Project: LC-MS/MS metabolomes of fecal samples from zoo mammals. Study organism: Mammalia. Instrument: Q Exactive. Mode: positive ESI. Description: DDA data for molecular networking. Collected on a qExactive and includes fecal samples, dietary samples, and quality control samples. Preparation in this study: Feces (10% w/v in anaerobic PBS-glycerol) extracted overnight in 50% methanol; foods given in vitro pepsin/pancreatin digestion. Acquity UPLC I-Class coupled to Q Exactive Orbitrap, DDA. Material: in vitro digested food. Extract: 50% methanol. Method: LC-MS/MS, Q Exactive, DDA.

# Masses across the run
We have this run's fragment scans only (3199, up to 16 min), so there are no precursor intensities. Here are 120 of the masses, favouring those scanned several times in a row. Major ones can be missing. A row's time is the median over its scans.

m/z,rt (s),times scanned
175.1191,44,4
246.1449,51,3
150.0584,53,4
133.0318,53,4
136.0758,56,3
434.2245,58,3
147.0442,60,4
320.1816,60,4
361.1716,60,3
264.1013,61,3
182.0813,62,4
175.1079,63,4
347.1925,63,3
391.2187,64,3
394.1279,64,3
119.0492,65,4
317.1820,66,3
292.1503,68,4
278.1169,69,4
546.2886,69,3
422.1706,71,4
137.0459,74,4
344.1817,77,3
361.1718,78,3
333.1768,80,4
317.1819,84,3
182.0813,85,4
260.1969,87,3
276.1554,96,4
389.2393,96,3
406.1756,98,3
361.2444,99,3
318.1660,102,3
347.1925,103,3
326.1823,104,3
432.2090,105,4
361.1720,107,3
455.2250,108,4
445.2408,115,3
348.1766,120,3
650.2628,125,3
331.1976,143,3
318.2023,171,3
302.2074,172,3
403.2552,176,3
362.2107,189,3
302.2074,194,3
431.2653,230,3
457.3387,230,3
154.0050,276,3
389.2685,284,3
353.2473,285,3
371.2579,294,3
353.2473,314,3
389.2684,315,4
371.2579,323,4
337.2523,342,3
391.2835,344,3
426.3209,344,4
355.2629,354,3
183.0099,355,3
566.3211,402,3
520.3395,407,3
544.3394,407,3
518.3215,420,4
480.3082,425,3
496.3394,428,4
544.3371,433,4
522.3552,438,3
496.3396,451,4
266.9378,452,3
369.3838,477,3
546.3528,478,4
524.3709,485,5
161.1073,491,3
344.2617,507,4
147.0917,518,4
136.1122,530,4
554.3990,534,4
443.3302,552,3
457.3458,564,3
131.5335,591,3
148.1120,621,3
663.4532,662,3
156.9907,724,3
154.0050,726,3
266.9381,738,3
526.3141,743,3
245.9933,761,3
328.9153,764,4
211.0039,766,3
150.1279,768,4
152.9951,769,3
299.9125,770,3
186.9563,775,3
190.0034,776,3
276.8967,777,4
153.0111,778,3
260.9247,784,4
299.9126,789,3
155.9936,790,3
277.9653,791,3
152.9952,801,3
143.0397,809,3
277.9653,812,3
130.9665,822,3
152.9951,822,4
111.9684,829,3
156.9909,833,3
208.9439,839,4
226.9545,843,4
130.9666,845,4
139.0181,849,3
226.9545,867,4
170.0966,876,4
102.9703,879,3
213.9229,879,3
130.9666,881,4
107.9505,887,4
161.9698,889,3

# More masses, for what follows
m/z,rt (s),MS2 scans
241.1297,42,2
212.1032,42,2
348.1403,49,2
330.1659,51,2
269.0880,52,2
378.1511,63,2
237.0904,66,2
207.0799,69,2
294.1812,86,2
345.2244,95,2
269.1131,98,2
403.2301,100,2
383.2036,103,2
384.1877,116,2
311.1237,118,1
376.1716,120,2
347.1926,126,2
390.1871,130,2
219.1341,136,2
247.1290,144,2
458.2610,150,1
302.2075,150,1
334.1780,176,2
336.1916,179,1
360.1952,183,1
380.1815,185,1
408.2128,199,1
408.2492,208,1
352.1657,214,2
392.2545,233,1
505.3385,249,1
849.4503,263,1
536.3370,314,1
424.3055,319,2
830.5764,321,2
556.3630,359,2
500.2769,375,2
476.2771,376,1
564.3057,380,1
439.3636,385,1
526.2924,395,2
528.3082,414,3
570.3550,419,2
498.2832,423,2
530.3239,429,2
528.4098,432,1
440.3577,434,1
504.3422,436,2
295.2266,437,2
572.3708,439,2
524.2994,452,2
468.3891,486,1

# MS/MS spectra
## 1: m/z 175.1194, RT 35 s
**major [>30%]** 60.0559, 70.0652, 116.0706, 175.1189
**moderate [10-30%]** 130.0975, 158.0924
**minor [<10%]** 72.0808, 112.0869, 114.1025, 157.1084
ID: Level 2: Arginine | C6H14N4O2 | [M+H]+ | N=C(N)NCCCC(N)C(=O)O.
Assigned peaks:
- 70.0652 C4H8N+ loss of C2H7N3O2
- 72.0808 C4H10N+ loss of C2H5N3O2
- 112.0869 C5H10N3+ loss of CH5NO2
- 114.1025 C5H12N3+ loss of CH3NO2
- 116.0706 C5H10NO2+ (*CCCC(N)C(=O)O)
- 130.0975 C5H12N3O+ loss of CH3NO
- 157.1084 C6H13N4O+ loss of H2O
- 158.0924 C6H12N3O2+ loss of NH3
- 175.1189 C6H15N4O2+ (precursor)

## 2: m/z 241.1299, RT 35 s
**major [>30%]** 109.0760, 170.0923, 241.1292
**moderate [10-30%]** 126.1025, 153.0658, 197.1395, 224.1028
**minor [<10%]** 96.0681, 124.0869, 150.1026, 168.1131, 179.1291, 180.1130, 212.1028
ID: Level 2: Anserine | C10H16N4O3 | [M+H]+ | Cn1cncc1CC(NC(=O)CCN)C(=O)O No standard was run, so an isomer is possible.
Assigned peaks:
- 109.0760 C6H9N2+ loss of C4H8N2O3
- 124.0869 C6H10N3+ loss of C4H7NO3
- 126.1025 C6H12N3+ loss of C4H5NO3
- 150.1026 C8H12N3+ loss of C2H5NO3
- 153.0658 C7H9N2O2+ (*C(Cc1cncn1C)C(=O)O)
- 168.1131 C8H14N3O+ loss of C2H3NO2
- 170.0923 C7H12N3O2+ (*NC(Cc1cncn1C)C(=O)O)
- 179.1291 C9H15N4+ loss of CH2O3
- 180.1130 C9H14N3O+ loss of CH3NO2
- 197.1395 C9H17N4O+ loss of CO2
- 212.1028 C9H14N3O3+ loss of CH3N
- 224.1028 C10H14N3O3+ loss of NH3
- 241.1292 C10H17N4O3+ (precursor)

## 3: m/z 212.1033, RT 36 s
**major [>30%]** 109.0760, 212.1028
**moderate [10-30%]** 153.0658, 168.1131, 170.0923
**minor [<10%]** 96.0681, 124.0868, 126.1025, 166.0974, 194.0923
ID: Likely N-Acetyl-3-methylhistidine, CC(=O)NC(Cc1cncn1C)C(=O)O (C9H13N3O3, [M+H]+). Estimated probability 0.71.
Assigned peaks:
- 109.0760 C6H9N2+ loss of C3H5NO3
- 126.1025 C6H12N3+ loss of C3H2O3
- 153.0658 C7H9N2O2+ (*C(Cc1cncn1C)C(=O)O)
- 166.0974 C8H12N3O+ loss of CH2O2
- 168.1131 C8H14N3O+ loss of CO2
- 170.0923 C7H12N3O2+ loss of C2H2O
- 194.0923 C9H12N3O2+ loss of H2O
- 212.1028 C9H14N3O3+ (precursor)
Candidates for C9H13N3O3 [M+H]+, with the chance of each:
- N-Acetyl-3-methylhistidine, CC(=O)NC(Cc1cncn1C)C(=O)O (0.71)
- N-Acetyl-1-methyl-histidine, CC(=O)NC(Cc1cn(C)cn1)C(=O)O (0.07)
- something else (0.22)

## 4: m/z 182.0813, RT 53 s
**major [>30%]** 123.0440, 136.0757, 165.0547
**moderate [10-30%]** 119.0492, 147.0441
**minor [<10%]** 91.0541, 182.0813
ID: Neutral formula C9H11NO3 ([M+H]+); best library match Tyrosine, SMILES NC(Cc1ccc(O)cc1)C(=O)O.
Assigned peaks:
- 91.0541 C7H7+ loss of C2H5NO3
- 119.0492 C8H7O+ loss of CH5NO2
- 123.0440 C7H7O2+ loss of C2H5NO
- 136.0757 C8H10NO+ loss of CH2O2
- 147.0441 C9H7O2+ loss of H2O + NH3
- 165.0547 C9H9O3+ loss of NH3
- 182.0813 C9H12NO3+ (precursor)

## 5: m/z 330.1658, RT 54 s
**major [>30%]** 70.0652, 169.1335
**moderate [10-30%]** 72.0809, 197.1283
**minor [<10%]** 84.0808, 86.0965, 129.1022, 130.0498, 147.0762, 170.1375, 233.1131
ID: [M+H]+ of C14H23N3O6; probably Pro-Val-Asp, CC(C)C(NC(=O)C1CCCN1)C(=O)NC(CC(=O)O)C(=O)O or a near isomer. Estimated probability 0.72.
Assigned peaks:
- 70.0652 C4H8N+
- 72.0809 C4H10N+
- 86.0965 C5H12N+
- 129.1022 C6H13N2O+
- 130.0498 C5H8NO3+
- 147.0762 C5H11N2O3+ loss of C9H13NO3
- 169.1335 C9H17N2O+ loss of C5H7NO5
- 197.1283 C10H17N2O2+ loss of C4H7NO4
- 233.1131 C9H17N2O5+ loss of C5H7NO

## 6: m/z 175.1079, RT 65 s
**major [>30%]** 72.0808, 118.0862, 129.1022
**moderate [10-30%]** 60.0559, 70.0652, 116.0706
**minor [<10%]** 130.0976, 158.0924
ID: Gly-Val, C7H14N2O3, [M+H]+, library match (level 2). SMILES CC(C)C(NC(=O)CN)C(=O)O.
Assigned peaks:
- 70.0652 C4H8N+ loss of C3H7NO3
- 72.0808 C4H10N+ valine immonium
- 116.0706 C5H10NO2+ (*NC(C(=O)O)C(C)C)
- 118.0862 C5H12NO2+ (*NC(C(=O)O)C(C)C)
- 129.1022 C6H13N2O+ loss of CH2O2

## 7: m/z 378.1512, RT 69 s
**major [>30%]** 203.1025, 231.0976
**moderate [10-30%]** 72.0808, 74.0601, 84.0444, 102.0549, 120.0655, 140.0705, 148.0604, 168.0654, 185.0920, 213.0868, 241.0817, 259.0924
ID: Tentatively Thr-Glu-Glu, CC(O)C(N)C(=O)NC(CCC(=O)O)C(=O)NC(CCC(=O)O)C(=O)O or a related isomer (C14H23N3O9, [M+H]+). Estimated probability 0.52.
Assigned peaks:
- 72.0808 C4H10N+
- 74.0601 C3H8NO+
- 84.0444 C4H6NO+
- 102.0549 C4H8NO2+
- 120.0655 C4H10NO3+
- 140.0705 C7H10NO2+
- 148.0604 C5H10NO4+
- 168.0654 C8H10NO3+
- 185.0920 C8H13N2O3+ loss of C6H11NO6
- 203.1025 C8H15N2O4+ loss of C6H9NO5
- 213.0868 C9H13N2O4+ loss of C5H11NO5
- 231.0976 C9H15N2O5+ loss of C5H9NO4
- 241.0817 C10H13N2O5+ loss of C4H11NO4
- 259.0924 C10H15N2O6+ loss of C4H9NO3
Candidates for C14H23N3O9 [M+H]+, with the chance of each:
- Thr-Glu-Glu, CC(O)C(N)C(=O)NC(CCC(=O)O)C(=O)NC(CCC(=O)O)C(=O)O (0.35)
- something else (0.65)

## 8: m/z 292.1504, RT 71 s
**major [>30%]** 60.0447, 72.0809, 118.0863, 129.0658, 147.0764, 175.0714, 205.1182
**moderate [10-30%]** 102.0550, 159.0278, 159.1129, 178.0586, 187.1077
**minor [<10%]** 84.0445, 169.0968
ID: Tentatively Ser-Ser-Val, CC(C)C(NC(=O)C(CO)NC(=O)C(N)CO)C(=O)O or a related isomer (C11H21N3O6, [M+H]+). Estimated probability 0.51.
Assigned peaks:
- 60.0447 C2H6NO+
- 72.0809 C4H10N+
- 84.0445 C4H6NO+
- 102.0550 C4H8NO2+ loss of C7H14N2O4
- 118.0863 C5H12NO2+ loss of C6H10N2O4
- 129.0658 C5H9N2O2+ loss of C6H13NO4
- 147.0764 C5H11N2O3+ loss of C6H11NO3
- 159.1129 C7H15N2O2+ loss of C4H7NO4
- 169.0968 C8H13N2O2+ loss of C3H9NO4
- 175.0714 C6H11N2O4+ loss of C5H11NO2
- 187.1077 C8H15N2O3+ loss of C3H7NO3
- 205.1182 C8H17N2O4+ loss of C3H5NO2
Candidates for C11H21N3O6 [M+H]+, with the chance of each:
- Ser-Ser-Val, CC(C)C(NC(=O)C(CO)NC(=O)C(N)CO)C(=O)O (0.39)
- something else (0.61)

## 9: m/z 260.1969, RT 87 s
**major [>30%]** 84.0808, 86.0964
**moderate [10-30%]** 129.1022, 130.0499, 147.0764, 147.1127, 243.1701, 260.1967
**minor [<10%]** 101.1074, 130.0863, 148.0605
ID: H-Lys-Leu-OH, CC(C)CC(NC(=O)C(N)CCCCN)C(=O)O or a close isomer (C12H25N3O3, [M+H]+). Estimated probability 0.92.
Assigned peaks:
- 84.0808 C5H10N+ loss of C7H16N2O3
- 86.0964 C5H12N+ loss of C7H14N2O3
- 101.1074 C5H13N2+ loss of C7H13NO3
- 129.1022 C6H13N2O+ loss of C6H13NO2
- 130.0499 C5H8NO3+ loss of C7H18N2
- 130.0863 C6H12NO2+ loss of C6H14N2O
- 147.0764 C5H11N2O3+ loss of C7H15N
- 147.1127 C6H15N2O2+ loss of C6H11NO
- 243.1701 C12H23N2O3+ loss of NH3
- 260.1967 C12H26N3O3+ (precursor)
Candidates for C12H25N3O3 [M+H]+, with the chance of each:
- H-Lys-Leu-OH, CC(C)CC(NC(=O)C(N)CCCCN)C(=O)O (0.32)
- Lysyl-Isoleucine, CCC(C)C(NC(=O)C(N)CCCCN)C(=O)O (0.04)
- something else (0.64)

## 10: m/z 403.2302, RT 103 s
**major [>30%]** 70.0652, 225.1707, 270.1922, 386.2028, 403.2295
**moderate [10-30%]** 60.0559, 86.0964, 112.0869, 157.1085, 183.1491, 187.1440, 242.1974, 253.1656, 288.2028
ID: Tentatively Arg-Ile-Asp, CCC(C)C(NC(=O)C(N)CCCN=C(N)N)C(=O)NC(CC(=O)O)C(=O)O or a related isomer (C16H30N6O6, [M+H]+). Estimated probability 0.51.
Assigned peaks:
- 70.0652 C4H8N+
- 86.0964 C5H12N+
- 112.0869 C5H10N3+
- 157.1085 C6H13N4O+
- 183.1491 C10H19N2O+
- 187.1440 C9H19N2O2+
- 225.1707 C11H21N4O+ loss of C5H10N2O5
- 242.1974 C11H24N5O+ loss of C5H7NO5
- 253.1656 C12H21N4O2+ loss of C4H10N2O4
- 270.1922 C12H24N5O2+ loss of C4H7NO4
- 288.2028 C12H26N5O3+ loss of C4H5NO3
- 386.2028 C16H28N5O6+ loss of NH3
- 403.2295 C16H31N6O6+ (precursor)
Candidates for C16H30N6O6 [M+H]+, with the chance of each:
- Arg-Ile-Asp, CCC(C)C(NC(=O)C(N)CCCN=C(N)N)C(=O)NC(CC(=O)O)C(=O)O (0.10)
- Arg-Leu-Asp, CC(C)CC(NC(=O)C(N)CCCN=C(N)N)C(=O)NC(CC(=O)O)C(=O)O (0.09)
- something else (0.81)

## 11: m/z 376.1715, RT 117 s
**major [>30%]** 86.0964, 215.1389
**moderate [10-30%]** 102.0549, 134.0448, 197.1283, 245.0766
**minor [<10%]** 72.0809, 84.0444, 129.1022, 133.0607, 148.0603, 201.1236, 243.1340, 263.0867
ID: Tentatively Ile-Glu-Asp, CCC(C)C(N)C(=O)NC(CCC(=O)O)C(=O)NC(CC(=O)O)C(=O)O or a related isomer (C15H25N3O8, [M+H]+). Estimated probability 0.52.
Assigned peaks:
- 72.0809 C4H10N+
- 84.0444 C4H6NO+
- 86.0964 C5H12N+
- 102.0549 C4H8NO2+
- 129.1022 C6H13N2O+
- 133.0607 C4H9N2O3+
- 134.0448 C4H8NO4+
- 148.0603 C5H10NO4+
- 197.1283 C10H17N2O2+ loss of C5H9NO6
- 201.1236 C9H17N2O3+ loss of C6H9NO5
- 215.1389 C10H19N2O3+ loss of C5H7NO5
- 243.1340 C11H19N2O4+ loss of C4H7NO4
- 245.0766 C9H13N2O6+ loss of C6H13NO2
- 263.0867 C9H15N2O7+ loss of C6H11NO
Candidates for C15H25N3O8 [M+H]+, with the chance of each:
- Ile-Glu-Asp, CCC(C)C(N)C(=O)NC(CCC(=O)O)C(=O)NC(CC(=O)O)C(=O)O (0.33)
- Leu-Glu-Asp, CC(C)CC(N)C(=O)NC(CCC(=O)O)C(=O)NC(CC(=O)O)C(=O)O (0.05)
- something else (0.62)

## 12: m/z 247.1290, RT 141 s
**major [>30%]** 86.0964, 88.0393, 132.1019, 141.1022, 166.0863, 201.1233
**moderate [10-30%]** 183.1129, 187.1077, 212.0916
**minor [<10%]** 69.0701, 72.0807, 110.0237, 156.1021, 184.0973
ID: Putatively aspartylleucine (C10H18N2O5, [M+H]+): CC(C)CC(NC(=O)C(N)CC(=O)O)C(=O)O Stereochemistry is not determined.
Assigned peaks:
- 69.0701 C5H9+ loss of C5H10N2O5
- 72.0807 C4H10N+ loss of C6H9NO5
- 86.0964 C5H12N+ loss of C5H7NO5
- 88.0393 C3H6NO2+ loss of C7H13NO3
- 110.0237 C5H4NO2+
- 132.1019 C6H14NO2+ loss of C4H5NO3
- 141.1022 C7H13N2O+ loss of C3H6O4
- 156.1021 C8H14NO2+ loss of C2H5NO3
- 166.0863 C9H12NO2+
- 183.1129 C9H15N2O2+ loss of CH2O2 + H2O
- 184.0973 C9H14NO3+ loss of CH5NO2
- 187.1077 C8H15N2O3+ loss of C2H4O2
- 201.1233 C9H17N2O3+ loss of CH2O2
- 212.0916 C10H14NO4+ loss of H2O + NH3

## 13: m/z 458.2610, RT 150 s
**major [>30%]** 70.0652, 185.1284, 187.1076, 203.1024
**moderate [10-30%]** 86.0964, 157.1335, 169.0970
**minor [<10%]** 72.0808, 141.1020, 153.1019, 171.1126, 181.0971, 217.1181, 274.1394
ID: Tentatively CC(C)CC(NC(=O)C(C)NC(=O)C1CCCN1C(=O)C(N)CO)C(=O)NC(C)C(=O)O or a related isomer (C20H35N5O7, [M+H]+). Estimated probability 0.51.
Assigned peaks:
- 70.0652 C4H8N+
- 86.0964 C5H12N+
- 141.1020 C7H13N2O+
- 153.1019 C8H13N2O+
- 157.1335 C8H17N2O+
- 169.0970 C8H13N2O2+
- 171.1126 C8H15N2O2+
- 181.0971 C9H13N2O2+
- 185.1284 C9H17N2O2+
- 187.1076 C8H15N2O3+
- 203.1024 C8H15N2O4+
- 217.1181 C9H17N2O4+
- 274.1394 C11H20N3O5+ loss of C9H16N2O2

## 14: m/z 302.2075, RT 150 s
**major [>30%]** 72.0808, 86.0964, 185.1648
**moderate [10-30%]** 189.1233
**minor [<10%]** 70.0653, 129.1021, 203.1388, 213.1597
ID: Tentatively Ile-Val-Ala, CCC(C)C(N)C(=O)NC(C(=O)NC(C)C(=O)O)C(C)C or a related isomer (C14H27N3O4, [M+H]+). Estimated probability 0.51.
Assigned peaks:
- 70.0653 C4H8N+
- 72.0808 C4H10N+
- 86.0964 C5H12N+
- 185.1648 C10H21N2O+ loss of C4H7NO3
- 189.1233 C8H17N2O3+ loss of C6H11NO
- 213.1597 C11H21N2O2+ loss of C3H7NO2
Candidates for C14H27N3O4 [M+H]+, with the chance of each:
- Ile-Val-Ala, CCC(C)C(N)C(=O)NC(C(=O)NC(C)C(=O)O)C(C)C (0.24)
- Val-Ile-Ala, CCC(C)C(NC(=O)C(N)C(C)C)C(=O)NC(C)C(=O)O (0.04)
- Leu-Val-Ala, CC(C)CC(N)C(=O)NC(C(=O)NC(C)C(=O)O)C(C)C (0.03)
- something else (0.69)

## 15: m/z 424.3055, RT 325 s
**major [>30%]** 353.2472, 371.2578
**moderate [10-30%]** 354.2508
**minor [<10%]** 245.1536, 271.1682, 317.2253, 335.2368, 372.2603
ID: [M+NH4]+ of C24H38O5; probably 3-Dehydrocholic acid, CC(CCC(=O)O)C1CCC2C3C(O)CC4CC(=O)CCC4(C)C3CC(O)C12C or a near isomer. Estimated probability 0.81. Likely class: Steroids and steroid derivatives.
Assigned peaks:
- 335.2368 C24H31O+
- 353.2472 C24H33O2+
- 371.2578 C24H35O3+ loss of 2 H2O + NH3
Candidates for C24H38O5 [M+NH4]+, with the chance of each:
- 3-Dehydrocholic acid, CC(CCC(=O)O)C1CCC2C3C(O)CC4CC(=O)CCC4(C)C3CC(O)C12C (0.49)
- something else (0.51)

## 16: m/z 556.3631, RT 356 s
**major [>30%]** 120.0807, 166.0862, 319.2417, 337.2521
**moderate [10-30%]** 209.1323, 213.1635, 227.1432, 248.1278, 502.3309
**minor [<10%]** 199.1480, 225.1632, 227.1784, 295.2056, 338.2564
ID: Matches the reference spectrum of Phe-CA. Formula C33H49NO6, ion [M+H]+, structure CC(CCC(=O)NC(Cc1ccccc1)C(=O)O)C1CCC2C3C(O)CC4CC(O)CCC4(C)C3CC(O)C12C.
Assigned peaks:
- 120.0807 C8H10N+ phenylalanine immonium
- 166.0862 C9H12NO2+ (*NC(Cc1ccccc1)C(=O)O)
- 199.1480 C15H19+
- 209.1323 C16H17+
- 213.1635 C16H21+
- 225.1632 C17H21+
- 227.1432 C16H19O+
- 227.1784 C17H23+
- 248.1278 C14H18NO3+ (*C(C)CCC(=O)NC(Cc1ccccc1)C(=O)O)
- 295.2056 C21H27O+
- 319.2417 C24H31+
- 337.2521 C24H33O+
- 502.3309 C33H44NO3+ loss of 3 H2O

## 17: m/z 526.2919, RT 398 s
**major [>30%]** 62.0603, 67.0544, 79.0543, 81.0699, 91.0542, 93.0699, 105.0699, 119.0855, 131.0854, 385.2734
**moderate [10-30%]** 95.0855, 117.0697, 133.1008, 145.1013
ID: Fragments are those of a lysophosphatidylethanolamine. Mass fits LPE 22:6, C27H44NO7P, as [M+H]+.
Assigned peaks:
- 62.0603 C2H8NO+
- 67.0544 C5H7+
- 79.0543 C6H7+
- 81.0699 C6H9+
- 91.0542 C7H7+
- 93.0699 C7H9+
- 95.0855 C7H11+
- 105.0699 C8H9+
- 117.0697 C9H9+
- 119.0855 C9H11+
- 131.0854 C10H11+
- 133.1008 C10H13+
- 145.1013 C11H13+
- 385.2734 C25H37O3+ loss of C2H8NO4P

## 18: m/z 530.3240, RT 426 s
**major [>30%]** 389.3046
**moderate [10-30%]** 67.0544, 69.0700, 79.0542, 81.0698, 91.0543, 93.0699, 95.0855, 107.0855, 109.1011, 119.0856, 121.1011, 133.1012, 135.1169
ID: lysophosphatidylethanolamine; LPE 22:4; C27H48NO7P; [M+H]+. The chain is known only by its carbons and double bonds.
Assigned peaks:
- 67.0544 C5H7+
- 69.0700 C5H9+
- 79.0542 C6H7+
- 81.0698 C6H9+
- 91.0543 C7H7+
- 93.0699 C7H9+
- 95.0855 C7H11+
- 107.0855 C8H11+
- 109.1011 C8H13+
- 119.0856 C9H11+
- 121.1011 C9H13+
- 133.1012 C10H13+
- 135.1169 C10H15+
- 389.3046 C25H41O3+ loss of C2H8NO4P

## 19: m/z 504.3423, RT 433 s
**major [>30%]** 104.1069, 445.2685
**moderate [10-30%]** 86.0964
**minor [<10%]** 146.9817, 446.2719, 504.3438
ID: Tentatively the lipid LPC O-16:0 (C24H52NO6P, [M+Na]+). Estimated probability 0.64.
Assigned peaks:
- 86.0964 C5H12N+
- 104.1069 C5H14NO+
- 146.9817 C2H5NaO4P+
- 445.2685 C21H43NaO6P+ loss of C3H9N
- 504.3438 C24H52NNaO6P+ (precursor)

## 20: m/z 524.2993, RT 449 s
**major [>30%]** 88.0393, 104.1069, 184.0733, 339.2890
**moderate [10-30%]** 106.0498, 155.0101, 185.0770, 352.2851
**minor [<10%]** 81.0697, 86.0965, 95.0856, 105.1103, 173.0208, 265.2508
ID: Lipid LPS 18:1 (C24H46NO9P, [M+H]+); chains and positions are not fixed. Estimated probability 0.91.
Assigned peaks:
- 81.0697 C6H9+
- 86.0965 C5H12N+
- 88.0393 C3H6NO2+
- 95.0856 C7H11+
- 104.1069 C5H14NO+
- 106.0498 C3H8NO3+
- 155.0101 C3H8O5P+
- 173.0208 C3H10O6P+
- 184.0733 C5H15NO4P+
- 339.2890 C21H39O3+ loss of C3H8NO6P
- 352.2851 C21H38NO3+ loss of C3H9O6P

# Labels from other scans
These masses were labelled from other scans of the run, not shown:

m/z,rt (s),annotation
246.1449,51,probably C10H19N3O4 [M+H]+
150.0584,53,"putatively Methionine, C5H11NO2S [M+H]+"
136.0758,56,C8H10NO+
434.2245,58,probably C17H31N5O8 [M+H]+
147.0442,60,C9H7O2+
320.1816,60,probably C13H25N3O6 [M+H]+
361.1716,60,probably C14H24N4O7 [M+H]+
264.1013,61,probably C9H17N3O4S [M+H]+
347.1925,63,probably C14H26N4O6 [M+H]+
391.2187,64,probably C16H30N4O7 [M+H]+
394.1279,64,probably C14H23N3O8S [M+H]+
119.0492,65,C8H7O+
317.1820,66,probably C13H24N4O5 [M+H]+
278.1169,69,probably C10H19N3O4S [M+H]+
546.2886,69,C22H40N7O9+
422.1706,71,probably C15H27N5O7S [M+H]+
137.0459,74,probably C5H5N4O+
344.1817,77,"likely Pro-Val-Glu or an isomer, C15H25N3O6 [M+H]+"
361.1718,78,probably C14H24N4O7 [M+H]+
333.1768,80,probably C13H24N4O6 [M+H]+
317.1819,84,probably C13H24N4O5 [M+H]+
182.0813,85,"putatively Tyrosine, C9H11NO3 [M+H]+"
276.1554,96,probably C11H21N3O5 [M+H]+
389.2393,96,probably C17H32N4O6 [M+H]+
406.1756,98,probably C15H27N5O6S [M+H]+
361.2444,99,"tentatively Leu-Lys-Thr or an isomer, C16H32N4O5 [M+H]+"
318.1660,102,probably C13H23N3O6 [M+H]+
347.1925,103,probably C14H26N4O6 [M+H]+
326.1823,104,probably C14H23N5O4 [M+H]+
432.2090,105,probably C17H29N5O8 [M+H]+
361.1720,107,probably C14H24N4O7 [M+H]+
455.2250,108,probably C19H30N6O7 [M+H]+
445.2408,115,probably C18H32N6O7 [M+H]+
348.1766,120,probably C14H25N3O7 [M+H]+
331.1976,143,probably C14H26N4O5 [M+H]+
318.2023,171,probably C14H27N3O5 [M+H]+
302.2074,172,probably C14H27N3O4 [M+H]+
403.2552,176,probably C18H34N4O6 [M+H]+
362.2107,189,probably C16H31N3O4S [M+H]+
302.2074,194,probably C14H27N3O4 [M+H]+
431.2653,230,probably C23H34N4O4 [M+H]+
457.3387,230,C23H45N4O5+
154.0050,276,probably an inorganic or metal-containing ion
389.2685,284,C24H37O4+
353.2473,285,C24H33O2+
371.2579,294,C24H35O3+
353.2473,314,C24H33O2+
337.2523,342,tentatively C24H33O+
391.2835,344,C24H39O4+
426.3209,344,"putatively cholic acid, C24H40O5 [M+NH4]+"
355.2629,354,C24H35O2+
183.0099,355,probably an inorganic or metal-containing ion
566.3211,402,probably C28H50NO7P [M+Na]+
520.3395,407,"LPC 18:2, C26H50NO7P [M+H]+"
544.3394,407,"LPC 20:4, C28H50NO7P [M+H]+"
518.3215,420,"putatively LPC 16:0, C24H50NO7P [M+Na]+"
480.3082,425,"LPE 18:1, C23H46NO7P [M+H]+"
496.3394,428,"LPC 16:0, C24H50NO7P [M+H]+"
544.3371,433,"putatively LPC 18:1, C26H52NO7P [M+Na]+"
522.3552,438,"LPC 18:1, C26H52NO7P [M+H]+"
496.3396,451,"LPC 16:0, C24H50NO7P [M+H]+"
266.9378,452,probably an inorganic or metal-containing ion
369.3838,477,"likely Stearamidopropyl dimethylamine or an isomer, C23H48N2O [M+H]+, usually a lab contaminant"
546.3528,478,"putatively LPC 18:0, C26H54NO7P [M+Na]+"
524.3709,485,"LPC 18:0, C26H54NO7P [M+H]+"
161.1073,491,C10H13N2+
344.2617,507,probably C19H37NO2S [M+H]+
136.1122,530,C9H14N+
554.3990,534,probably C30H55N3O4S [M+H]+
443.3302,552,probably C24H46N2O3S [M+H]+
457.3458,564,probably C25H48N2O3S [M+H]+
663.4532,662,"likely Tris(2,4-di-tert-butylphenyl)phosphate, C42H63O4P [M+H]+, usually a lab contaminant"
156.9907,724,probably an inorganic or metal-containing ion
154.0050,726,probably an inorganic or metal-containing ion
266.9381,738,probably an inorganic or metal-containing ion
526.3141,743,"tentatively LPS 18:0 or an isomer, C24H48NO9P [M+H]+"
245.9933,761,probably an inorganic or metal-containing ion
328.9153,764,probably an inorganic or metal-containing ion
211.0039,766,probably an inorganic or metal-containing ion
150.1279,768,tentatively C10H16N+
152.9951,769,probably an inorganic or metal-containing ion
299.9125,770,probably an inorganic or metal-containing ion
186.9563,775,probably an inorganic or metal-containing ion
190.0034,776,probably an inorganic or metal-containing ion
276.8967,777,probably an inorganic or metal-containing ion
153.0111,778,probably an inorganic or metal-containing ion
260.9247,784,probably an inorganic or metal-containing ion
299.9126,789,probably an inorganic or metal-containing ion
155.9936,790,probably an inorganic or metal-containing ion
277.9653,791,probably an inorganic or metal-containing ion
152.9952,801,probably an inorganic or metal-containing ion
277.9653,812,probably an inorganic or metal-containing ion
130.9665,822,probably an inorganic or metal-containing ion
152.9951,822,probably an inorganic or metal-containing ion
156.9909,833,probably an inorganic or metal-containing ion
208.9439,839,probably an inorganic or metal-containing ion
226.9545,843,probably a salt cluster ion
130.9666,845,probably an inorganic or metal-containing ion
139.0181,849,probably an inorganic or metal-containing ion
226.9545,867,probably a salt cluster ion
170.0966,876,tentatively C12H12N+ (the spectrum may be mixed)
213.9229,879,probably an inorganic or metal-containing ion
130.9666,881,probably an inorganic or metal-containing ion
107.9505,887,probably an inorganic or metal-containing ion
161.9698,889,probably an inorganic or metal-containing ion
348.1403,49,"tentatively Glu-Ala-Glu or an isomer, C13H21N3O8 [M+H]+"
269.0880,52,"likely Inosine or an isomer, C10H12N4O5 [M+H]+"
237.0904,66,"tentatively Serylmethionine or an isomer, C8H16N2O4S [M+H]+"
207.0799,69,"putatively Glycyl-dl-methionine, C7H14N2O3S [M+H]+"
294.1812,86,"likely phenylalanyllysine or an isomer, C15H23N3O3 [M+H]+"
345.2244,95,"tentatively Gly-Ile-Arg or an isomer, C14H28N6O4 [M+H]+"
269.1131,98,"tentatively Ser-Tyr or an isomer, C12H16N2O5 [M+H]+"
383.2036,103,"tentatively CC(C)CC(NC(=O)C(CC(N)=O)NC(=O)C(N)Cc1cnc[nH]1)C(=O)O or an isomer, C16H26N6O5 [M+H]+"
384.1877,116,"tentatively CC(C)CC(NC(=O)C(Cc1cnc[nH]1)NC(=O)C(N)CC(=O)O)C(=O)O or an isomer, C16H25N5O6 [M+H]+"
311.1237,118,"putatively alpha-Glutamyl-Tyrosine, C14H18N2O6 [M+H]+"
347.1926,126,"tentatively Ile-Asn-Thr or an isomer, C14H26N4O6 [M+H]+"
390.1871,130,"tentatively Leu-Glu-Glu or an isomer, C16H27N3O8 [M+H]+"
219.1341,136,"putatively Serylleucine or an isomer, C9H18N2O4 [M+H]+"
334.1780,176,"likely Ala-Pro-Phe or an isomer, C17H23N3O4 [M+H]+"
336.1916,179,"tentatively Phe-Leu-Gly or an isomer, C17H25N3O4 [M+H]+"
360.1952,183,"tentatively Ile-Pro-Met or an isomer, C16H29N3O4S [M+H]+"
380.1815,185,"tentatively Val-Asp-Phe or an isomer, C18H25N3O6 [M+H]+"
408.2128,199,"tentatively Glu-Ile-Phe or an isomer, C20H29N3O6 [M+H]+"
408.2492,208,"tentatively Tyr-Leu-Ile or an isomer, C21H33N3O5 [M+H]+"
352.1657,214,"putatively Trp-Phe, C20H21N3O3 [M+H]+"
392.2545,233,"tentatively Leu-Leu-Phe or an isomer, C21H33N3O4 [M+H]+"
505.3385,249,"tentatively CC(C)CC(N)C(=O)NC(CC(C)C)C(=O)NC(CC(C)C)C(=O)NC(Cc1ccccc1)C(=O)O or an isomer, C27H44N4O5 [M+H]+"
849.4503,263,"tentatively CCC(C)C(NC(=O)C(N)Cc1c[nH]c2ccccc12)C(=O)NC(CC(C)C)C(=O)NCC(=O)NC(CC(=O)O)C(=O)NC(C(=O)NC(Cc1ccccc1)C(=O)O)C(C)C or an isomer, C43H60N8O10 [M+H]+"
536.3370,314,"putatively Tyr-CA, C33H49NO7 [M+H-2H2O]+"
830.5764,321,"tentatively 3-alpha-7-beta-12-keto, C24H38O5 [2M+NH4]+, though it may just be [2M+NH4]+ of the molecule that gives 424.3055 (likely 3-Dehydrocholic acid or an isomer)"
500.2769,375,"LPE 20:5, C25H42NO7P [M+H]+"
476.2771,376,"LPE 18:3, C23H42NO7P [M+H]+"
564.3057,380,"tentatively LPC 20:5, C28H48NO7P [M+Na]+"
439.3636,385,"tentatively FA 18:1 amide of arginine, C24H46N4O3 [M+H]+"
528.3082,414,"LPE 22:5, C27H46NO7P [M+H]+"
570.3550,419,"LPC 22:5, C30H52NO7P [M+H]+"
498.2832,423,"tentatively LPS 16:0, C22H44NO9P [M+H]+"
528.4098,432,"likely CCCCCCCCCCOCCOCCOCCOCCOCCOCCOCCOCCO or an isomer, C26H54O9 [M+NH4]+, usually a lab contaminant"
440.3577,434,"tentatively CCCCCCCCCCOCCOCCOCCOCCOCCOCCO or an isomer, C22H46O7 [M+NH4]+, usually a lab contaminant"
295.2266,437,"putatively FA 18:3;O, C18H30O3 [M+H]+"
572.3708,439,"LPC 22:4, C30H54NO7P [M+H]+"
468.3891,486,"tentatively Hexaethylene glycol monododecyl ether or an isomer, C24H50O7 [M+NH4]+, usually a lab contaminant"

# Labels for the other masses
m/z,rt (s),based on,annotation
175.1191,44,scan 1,"putatively Arginine, C6H14N4O2 [M+H]+"
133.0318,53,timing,probably [M+H-NH3]+ of the molecule that gives 150.0584 (putatively Methionine)
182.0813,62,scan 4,"putatively Tyrosine, C9H11NO3 [M+H]+"
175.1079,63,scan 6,"putatively Gly-Val, C7H14N2O3 [M+H]+"
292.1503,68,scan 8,"tentatively Ser-Ser-Val or an isomer, C11H21N3O6 [M+H]+"
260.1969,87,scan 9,"H-Lys-Leu-OH or an isomer, C12H25N3O3 [M+H]+"
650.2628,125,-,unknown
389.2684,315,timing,probably [M+H-H2O]+ of the molecule that gives 424.3055 (likely 3-Dehydrocholic acid or an isomer)
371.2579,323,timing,probably [M+H-2H2O]+ of the molecule that gives 424.3055 (likely 3-Dehydrocholic acid or an isomer)
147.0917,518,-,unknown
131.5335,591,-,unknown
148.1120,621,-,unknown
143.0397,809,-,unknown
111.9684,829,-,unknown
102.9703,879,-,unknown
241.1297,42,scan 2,"putatively Anserine, C10H16N4O3 [M+H]+"
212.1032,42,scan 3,"likely N-Acetyl-3-methylhistidine, C9H13N3O3 [M+H]+"
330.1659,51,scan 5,"likely Pro-Val-Asp or an isomer, C14H23N3O6 [M+H]+"
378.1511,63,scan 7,"tentatively Thr-Glu-Glu or an isomer, C14H23N3O9 [M+H]+"
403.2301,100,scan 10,"tentatively Arg-Ile-Asp or an isomer, C16H30N6O6 [M+H]+"
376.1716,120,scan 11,"tentatively Ile-Glu-Asp or an isomer, C15H25N3O8 [M+H]+"
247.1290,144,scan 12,"putatively aspartylleucine or an isomer, C10H18N2O5 [M+H]+"
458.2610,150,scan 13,"tentatively CC(C)CC(NC(=O)C(C)NC(=O)C1CCCN1C(=O)C(N)CO)C(=O)NC(C)C(=O)O or an isomer, C20H35N5O7 [M+H]+"
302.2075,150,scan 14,"tentatively Ile-Val-Ala or an isomer, C14H27N3O4 [M+H]+"
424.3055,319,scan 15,"likely 3-Dehydrocholic acid or an isomer, C24H38O5 [M+NH4]+"
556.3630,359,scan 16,"putatively Phe-CA, C33H49NO6 [M+H]+"
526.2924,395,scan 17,"LPE 22:6, C27H44NO7P [M+H]+"
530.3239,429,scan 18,"LPE 22:4, C27H48NO7P [M+H]+"
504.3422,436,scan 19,"tentatively LPC O-16:0, C24H52NO6P [M+Na]+"
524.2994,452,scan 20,"LPS 18:1, C24H46NO9P [M+H]+"

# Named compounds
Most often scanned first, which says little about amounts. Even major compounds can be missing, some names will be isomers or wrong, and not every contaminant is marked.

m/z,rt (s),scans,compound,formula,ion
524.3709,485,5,LPC 18:0,C26H54NO7P,[M+H]+
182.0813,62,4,putatively Tyrosine,C9H11NO3,[M+H]+
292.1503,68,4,tentatively Ser-Ser-Val or an isomer,C11H21N3O6,[M+H]+
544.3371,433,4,putatively LPC 18:1,C26H52NO7P,[M+Na]+
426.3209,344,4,putatively cholic acid,C24H40O5,[M+NH4]+
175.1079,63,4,putatively Gly-Val,C7H14N2O3,[M+H]+
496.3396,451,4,LPC 16:0,C24H50NO7P,[M+H]+
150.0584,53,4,putatively Methionine,C5H11NO2S,[M+H]+
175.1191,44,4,putatively Arginine,C6H14N4O2,[M+H]+
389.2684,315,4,likely 3-Dehydrocholic acid or an isomer,C24H38O5,probably [M+H-H2O]+
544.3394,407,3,LPC 20:4,C28H50NO7P,[M+H]+
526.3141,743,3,tentatively LPS 18:0 or an isomer,C24H48NO9P,[M+H]+
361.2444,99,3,tentatively Leu-Lys-Thr or an isomer,C16H32N4O5,[M+H]+
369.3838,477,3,"likely Stearamidopropyl dimethylamine or an isomer, usually a lab contaminant",C23H48N2O,[M+H]+
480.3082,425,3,LPE 18:1,C23H46NO7P,[M+H]+
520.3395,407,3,LPC 18:2,C26H50NO7P,[M+H]+
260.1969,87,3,H-Lys-Leu-OH or an isomer,C12H25N3O3,[M+H]+
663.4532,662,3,"likely Tris(2,4-di-tert-butylphenyl)phosphate, usually a lab contaminant",C42H63O4P,[M+H]+
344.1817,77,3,likely Pro-Val-Glu or an isomer,C15H25N3O6,[M+H]+
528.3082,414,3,LPE 22:5,C27H46NO7P,[M+H]+
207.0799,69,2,putatively Glycyl-dl-methionine,C7H14N2O3S,[M+H]+
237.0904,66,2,tentatively Serylmethionine or an isomer,C8H16N2O4S,[M+H]+
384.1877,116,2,tentatively CC(C)CC(NC(=O)C(Cc1cnc[nH]1)NC(=O)C(N)CC(=O)O)C(=O)O or an isomer,C16H25N5O6,[M+H]+
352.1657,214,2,putatively Trp-Phe,C20H21N3O3,[M+H]+
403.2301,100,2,tentatively Arg-Ile-Asp or an isomer,C16H30N6O6,[M+H]+
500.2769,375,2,LPE 20:5,C25H42NO7P,[M+H]+
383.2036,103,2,tentatively CC(C)CC(NC(=O)C(CC(N)=O)NC(=O)C(N)Cc1cnc[nH]1)C(=O)O or an isomer,C16H26N6O5,[M+H]+
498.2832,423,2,tentatively LPS 16:0,C22H44NO9P,[M+H]+
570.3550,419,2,LPC 22:5,C30H52NO7P,[M+H]+
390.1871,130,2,tentatively Leu-Glu-Glu or an isomer,C16H27N3O8,[M+H]+
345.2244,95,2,tentatively Gly-Ile-Arg or an isomer,C14H28N6O4,[M+H]+
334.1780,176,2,likely Ala-Pro-Phe or an isomer,C17H23N3O4,[M+H]+
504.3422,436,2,tentatively LPC O-16:0,C24H52NO6P,[M+Na]+
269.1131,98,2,tentatively Ser-Tyr or an isomer,C12H16N2O5,[M+H]+
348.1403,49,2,tentatively Glu-Ala-Glu or an isomer,C13H21N3O8,[M+H]+
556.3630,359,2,putatively Phe-CA,C33H49NO6,[M+H]+
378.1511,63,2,tentatively Thr-Glu-Glu or an isomer,C14H23N3O9,[M+H]+
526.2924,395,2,LPE 22:6,C27H44NO7P,[M+H]+
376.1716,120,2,tentatively Ile-Glu-Asp or an isomer,C15H25N3O8,[M+H]+
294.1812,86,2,likely phenylalanyllysine or an isomer,C15H23N3O3,[M+H]+
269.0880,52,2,likely Inosine or an isomer,C10H12N4O5,[M+H]+
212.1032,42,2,likely N-Acetyl-3-methylhistidine,C9H13N3O3,[M+H]+
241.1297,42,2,putatively Anserine,C10H16N4O3,[M+H]+
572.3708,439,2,LPC 22:4,C30H54NO7P,[M+H]+
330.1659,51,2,likely Pro-Val-Asp or an isomer,C14H23N3O6,[M+H]+
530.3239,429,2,LPE 22:4,C27H48NO7P,[M+H]+
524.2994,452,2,LPS 18:1,C24H46NO9P,[M+H]+
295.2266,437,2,putatively FA 18:3;O,C18H30O3,[M+H]+
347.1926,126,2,tentatively Ile-Asn-Thr or an isomer,C14H26N4O6,[M+H]+
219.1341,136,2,putatively Serylleucine or an isomer,C9H18N2O4,[M+H]+
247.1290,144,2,putatively aspartylleucine or an isomer,C10H18N2O5,[M+H]+
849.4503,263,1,tentatively CCC(C)C(NC(=O)C(N)Cc1c[nH]c2ccccc12)C(=O)NC(CC(C)C)C(=O)NCC(=O)NC(CC(=O)O)C(=O)NC(C(=O)NC(Cc1ccccc1)C(=O)O)C(C)C or an isomer,C43H60N8O10,[M+H]+
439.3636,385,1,tentatively FA 18:1 amide of arginine,C24H46N4O3,[M+H]+
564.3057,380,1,tentatively LPC 20:5,C28H48NO7P,[M+Na]+
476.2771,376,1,LPE 18:3,C23H42NO7P,[M+H]+
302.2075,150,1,tentatively Ile-Val-Ala or an isomer,C14H27N3O4,[M+H]+
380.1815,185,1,tentatively Val-Asp-Phe or an isomer,C18H25N3O6,[M+H]+
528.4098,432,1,"likely CCCCCCCCCCOCCOCCOCCOCCOCCOCCOCCOCCO or an isomer, usually a lab contaminant",C26H54O9,[M+NH4]+
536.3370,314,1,putatively Tyr-CA,C33H49NO7,[M+H-2H2O]+
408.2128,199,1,tentatively Glu-Ile-Phe or an isomer,C20H29N3O6,[M+H]+
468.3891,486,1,"tentatively Hexaethylene glycol monododecyl ether or an isomer, usually a lab contaminant",C24H50O7,[M+NH4]+
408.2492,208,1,tentatively Tyr-Leu-Ile or an isomer,C21H33N3O5,[M+H]+
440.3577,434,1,"tentatively CCCCCCCCCCOCCOCCOCCOCCOCCOCCO or an isomer, usually a lab contaminant",C22H46O7,[M+NH4]+
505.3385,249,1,tentatively CC(C)CC(N)C(=O)NC(CC(C)C)C(=O)NC(CC(C)C)C(=O)NC(Cc1ccccc1)C(=O)O or an isomer,C27H44N4O5,[M+H]+
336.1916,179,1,tentatively Phe-Leu-Gly or an isomer,C17H25N3O4,[M+H]+
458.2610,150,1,tentatively CC(C)CC(NC(=O)C(C)NC(=O)C1CCCN1C(=O)C(N)CO)C(=O)NC(C)C(=O)O or an isomer,C20H35N5O7,[M+H]+
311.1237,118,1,putatively alpha-Glutamyl-Tyrosine,C14H18N2O6,[M+H]+
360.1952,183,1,tentatively Ile-Pro-Met or an isomer,C16H29N3O4S,[M+H]+
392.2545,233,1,tentatively Leu-Leu-Phe or an isomer,C21H33N3O4,[M+H]+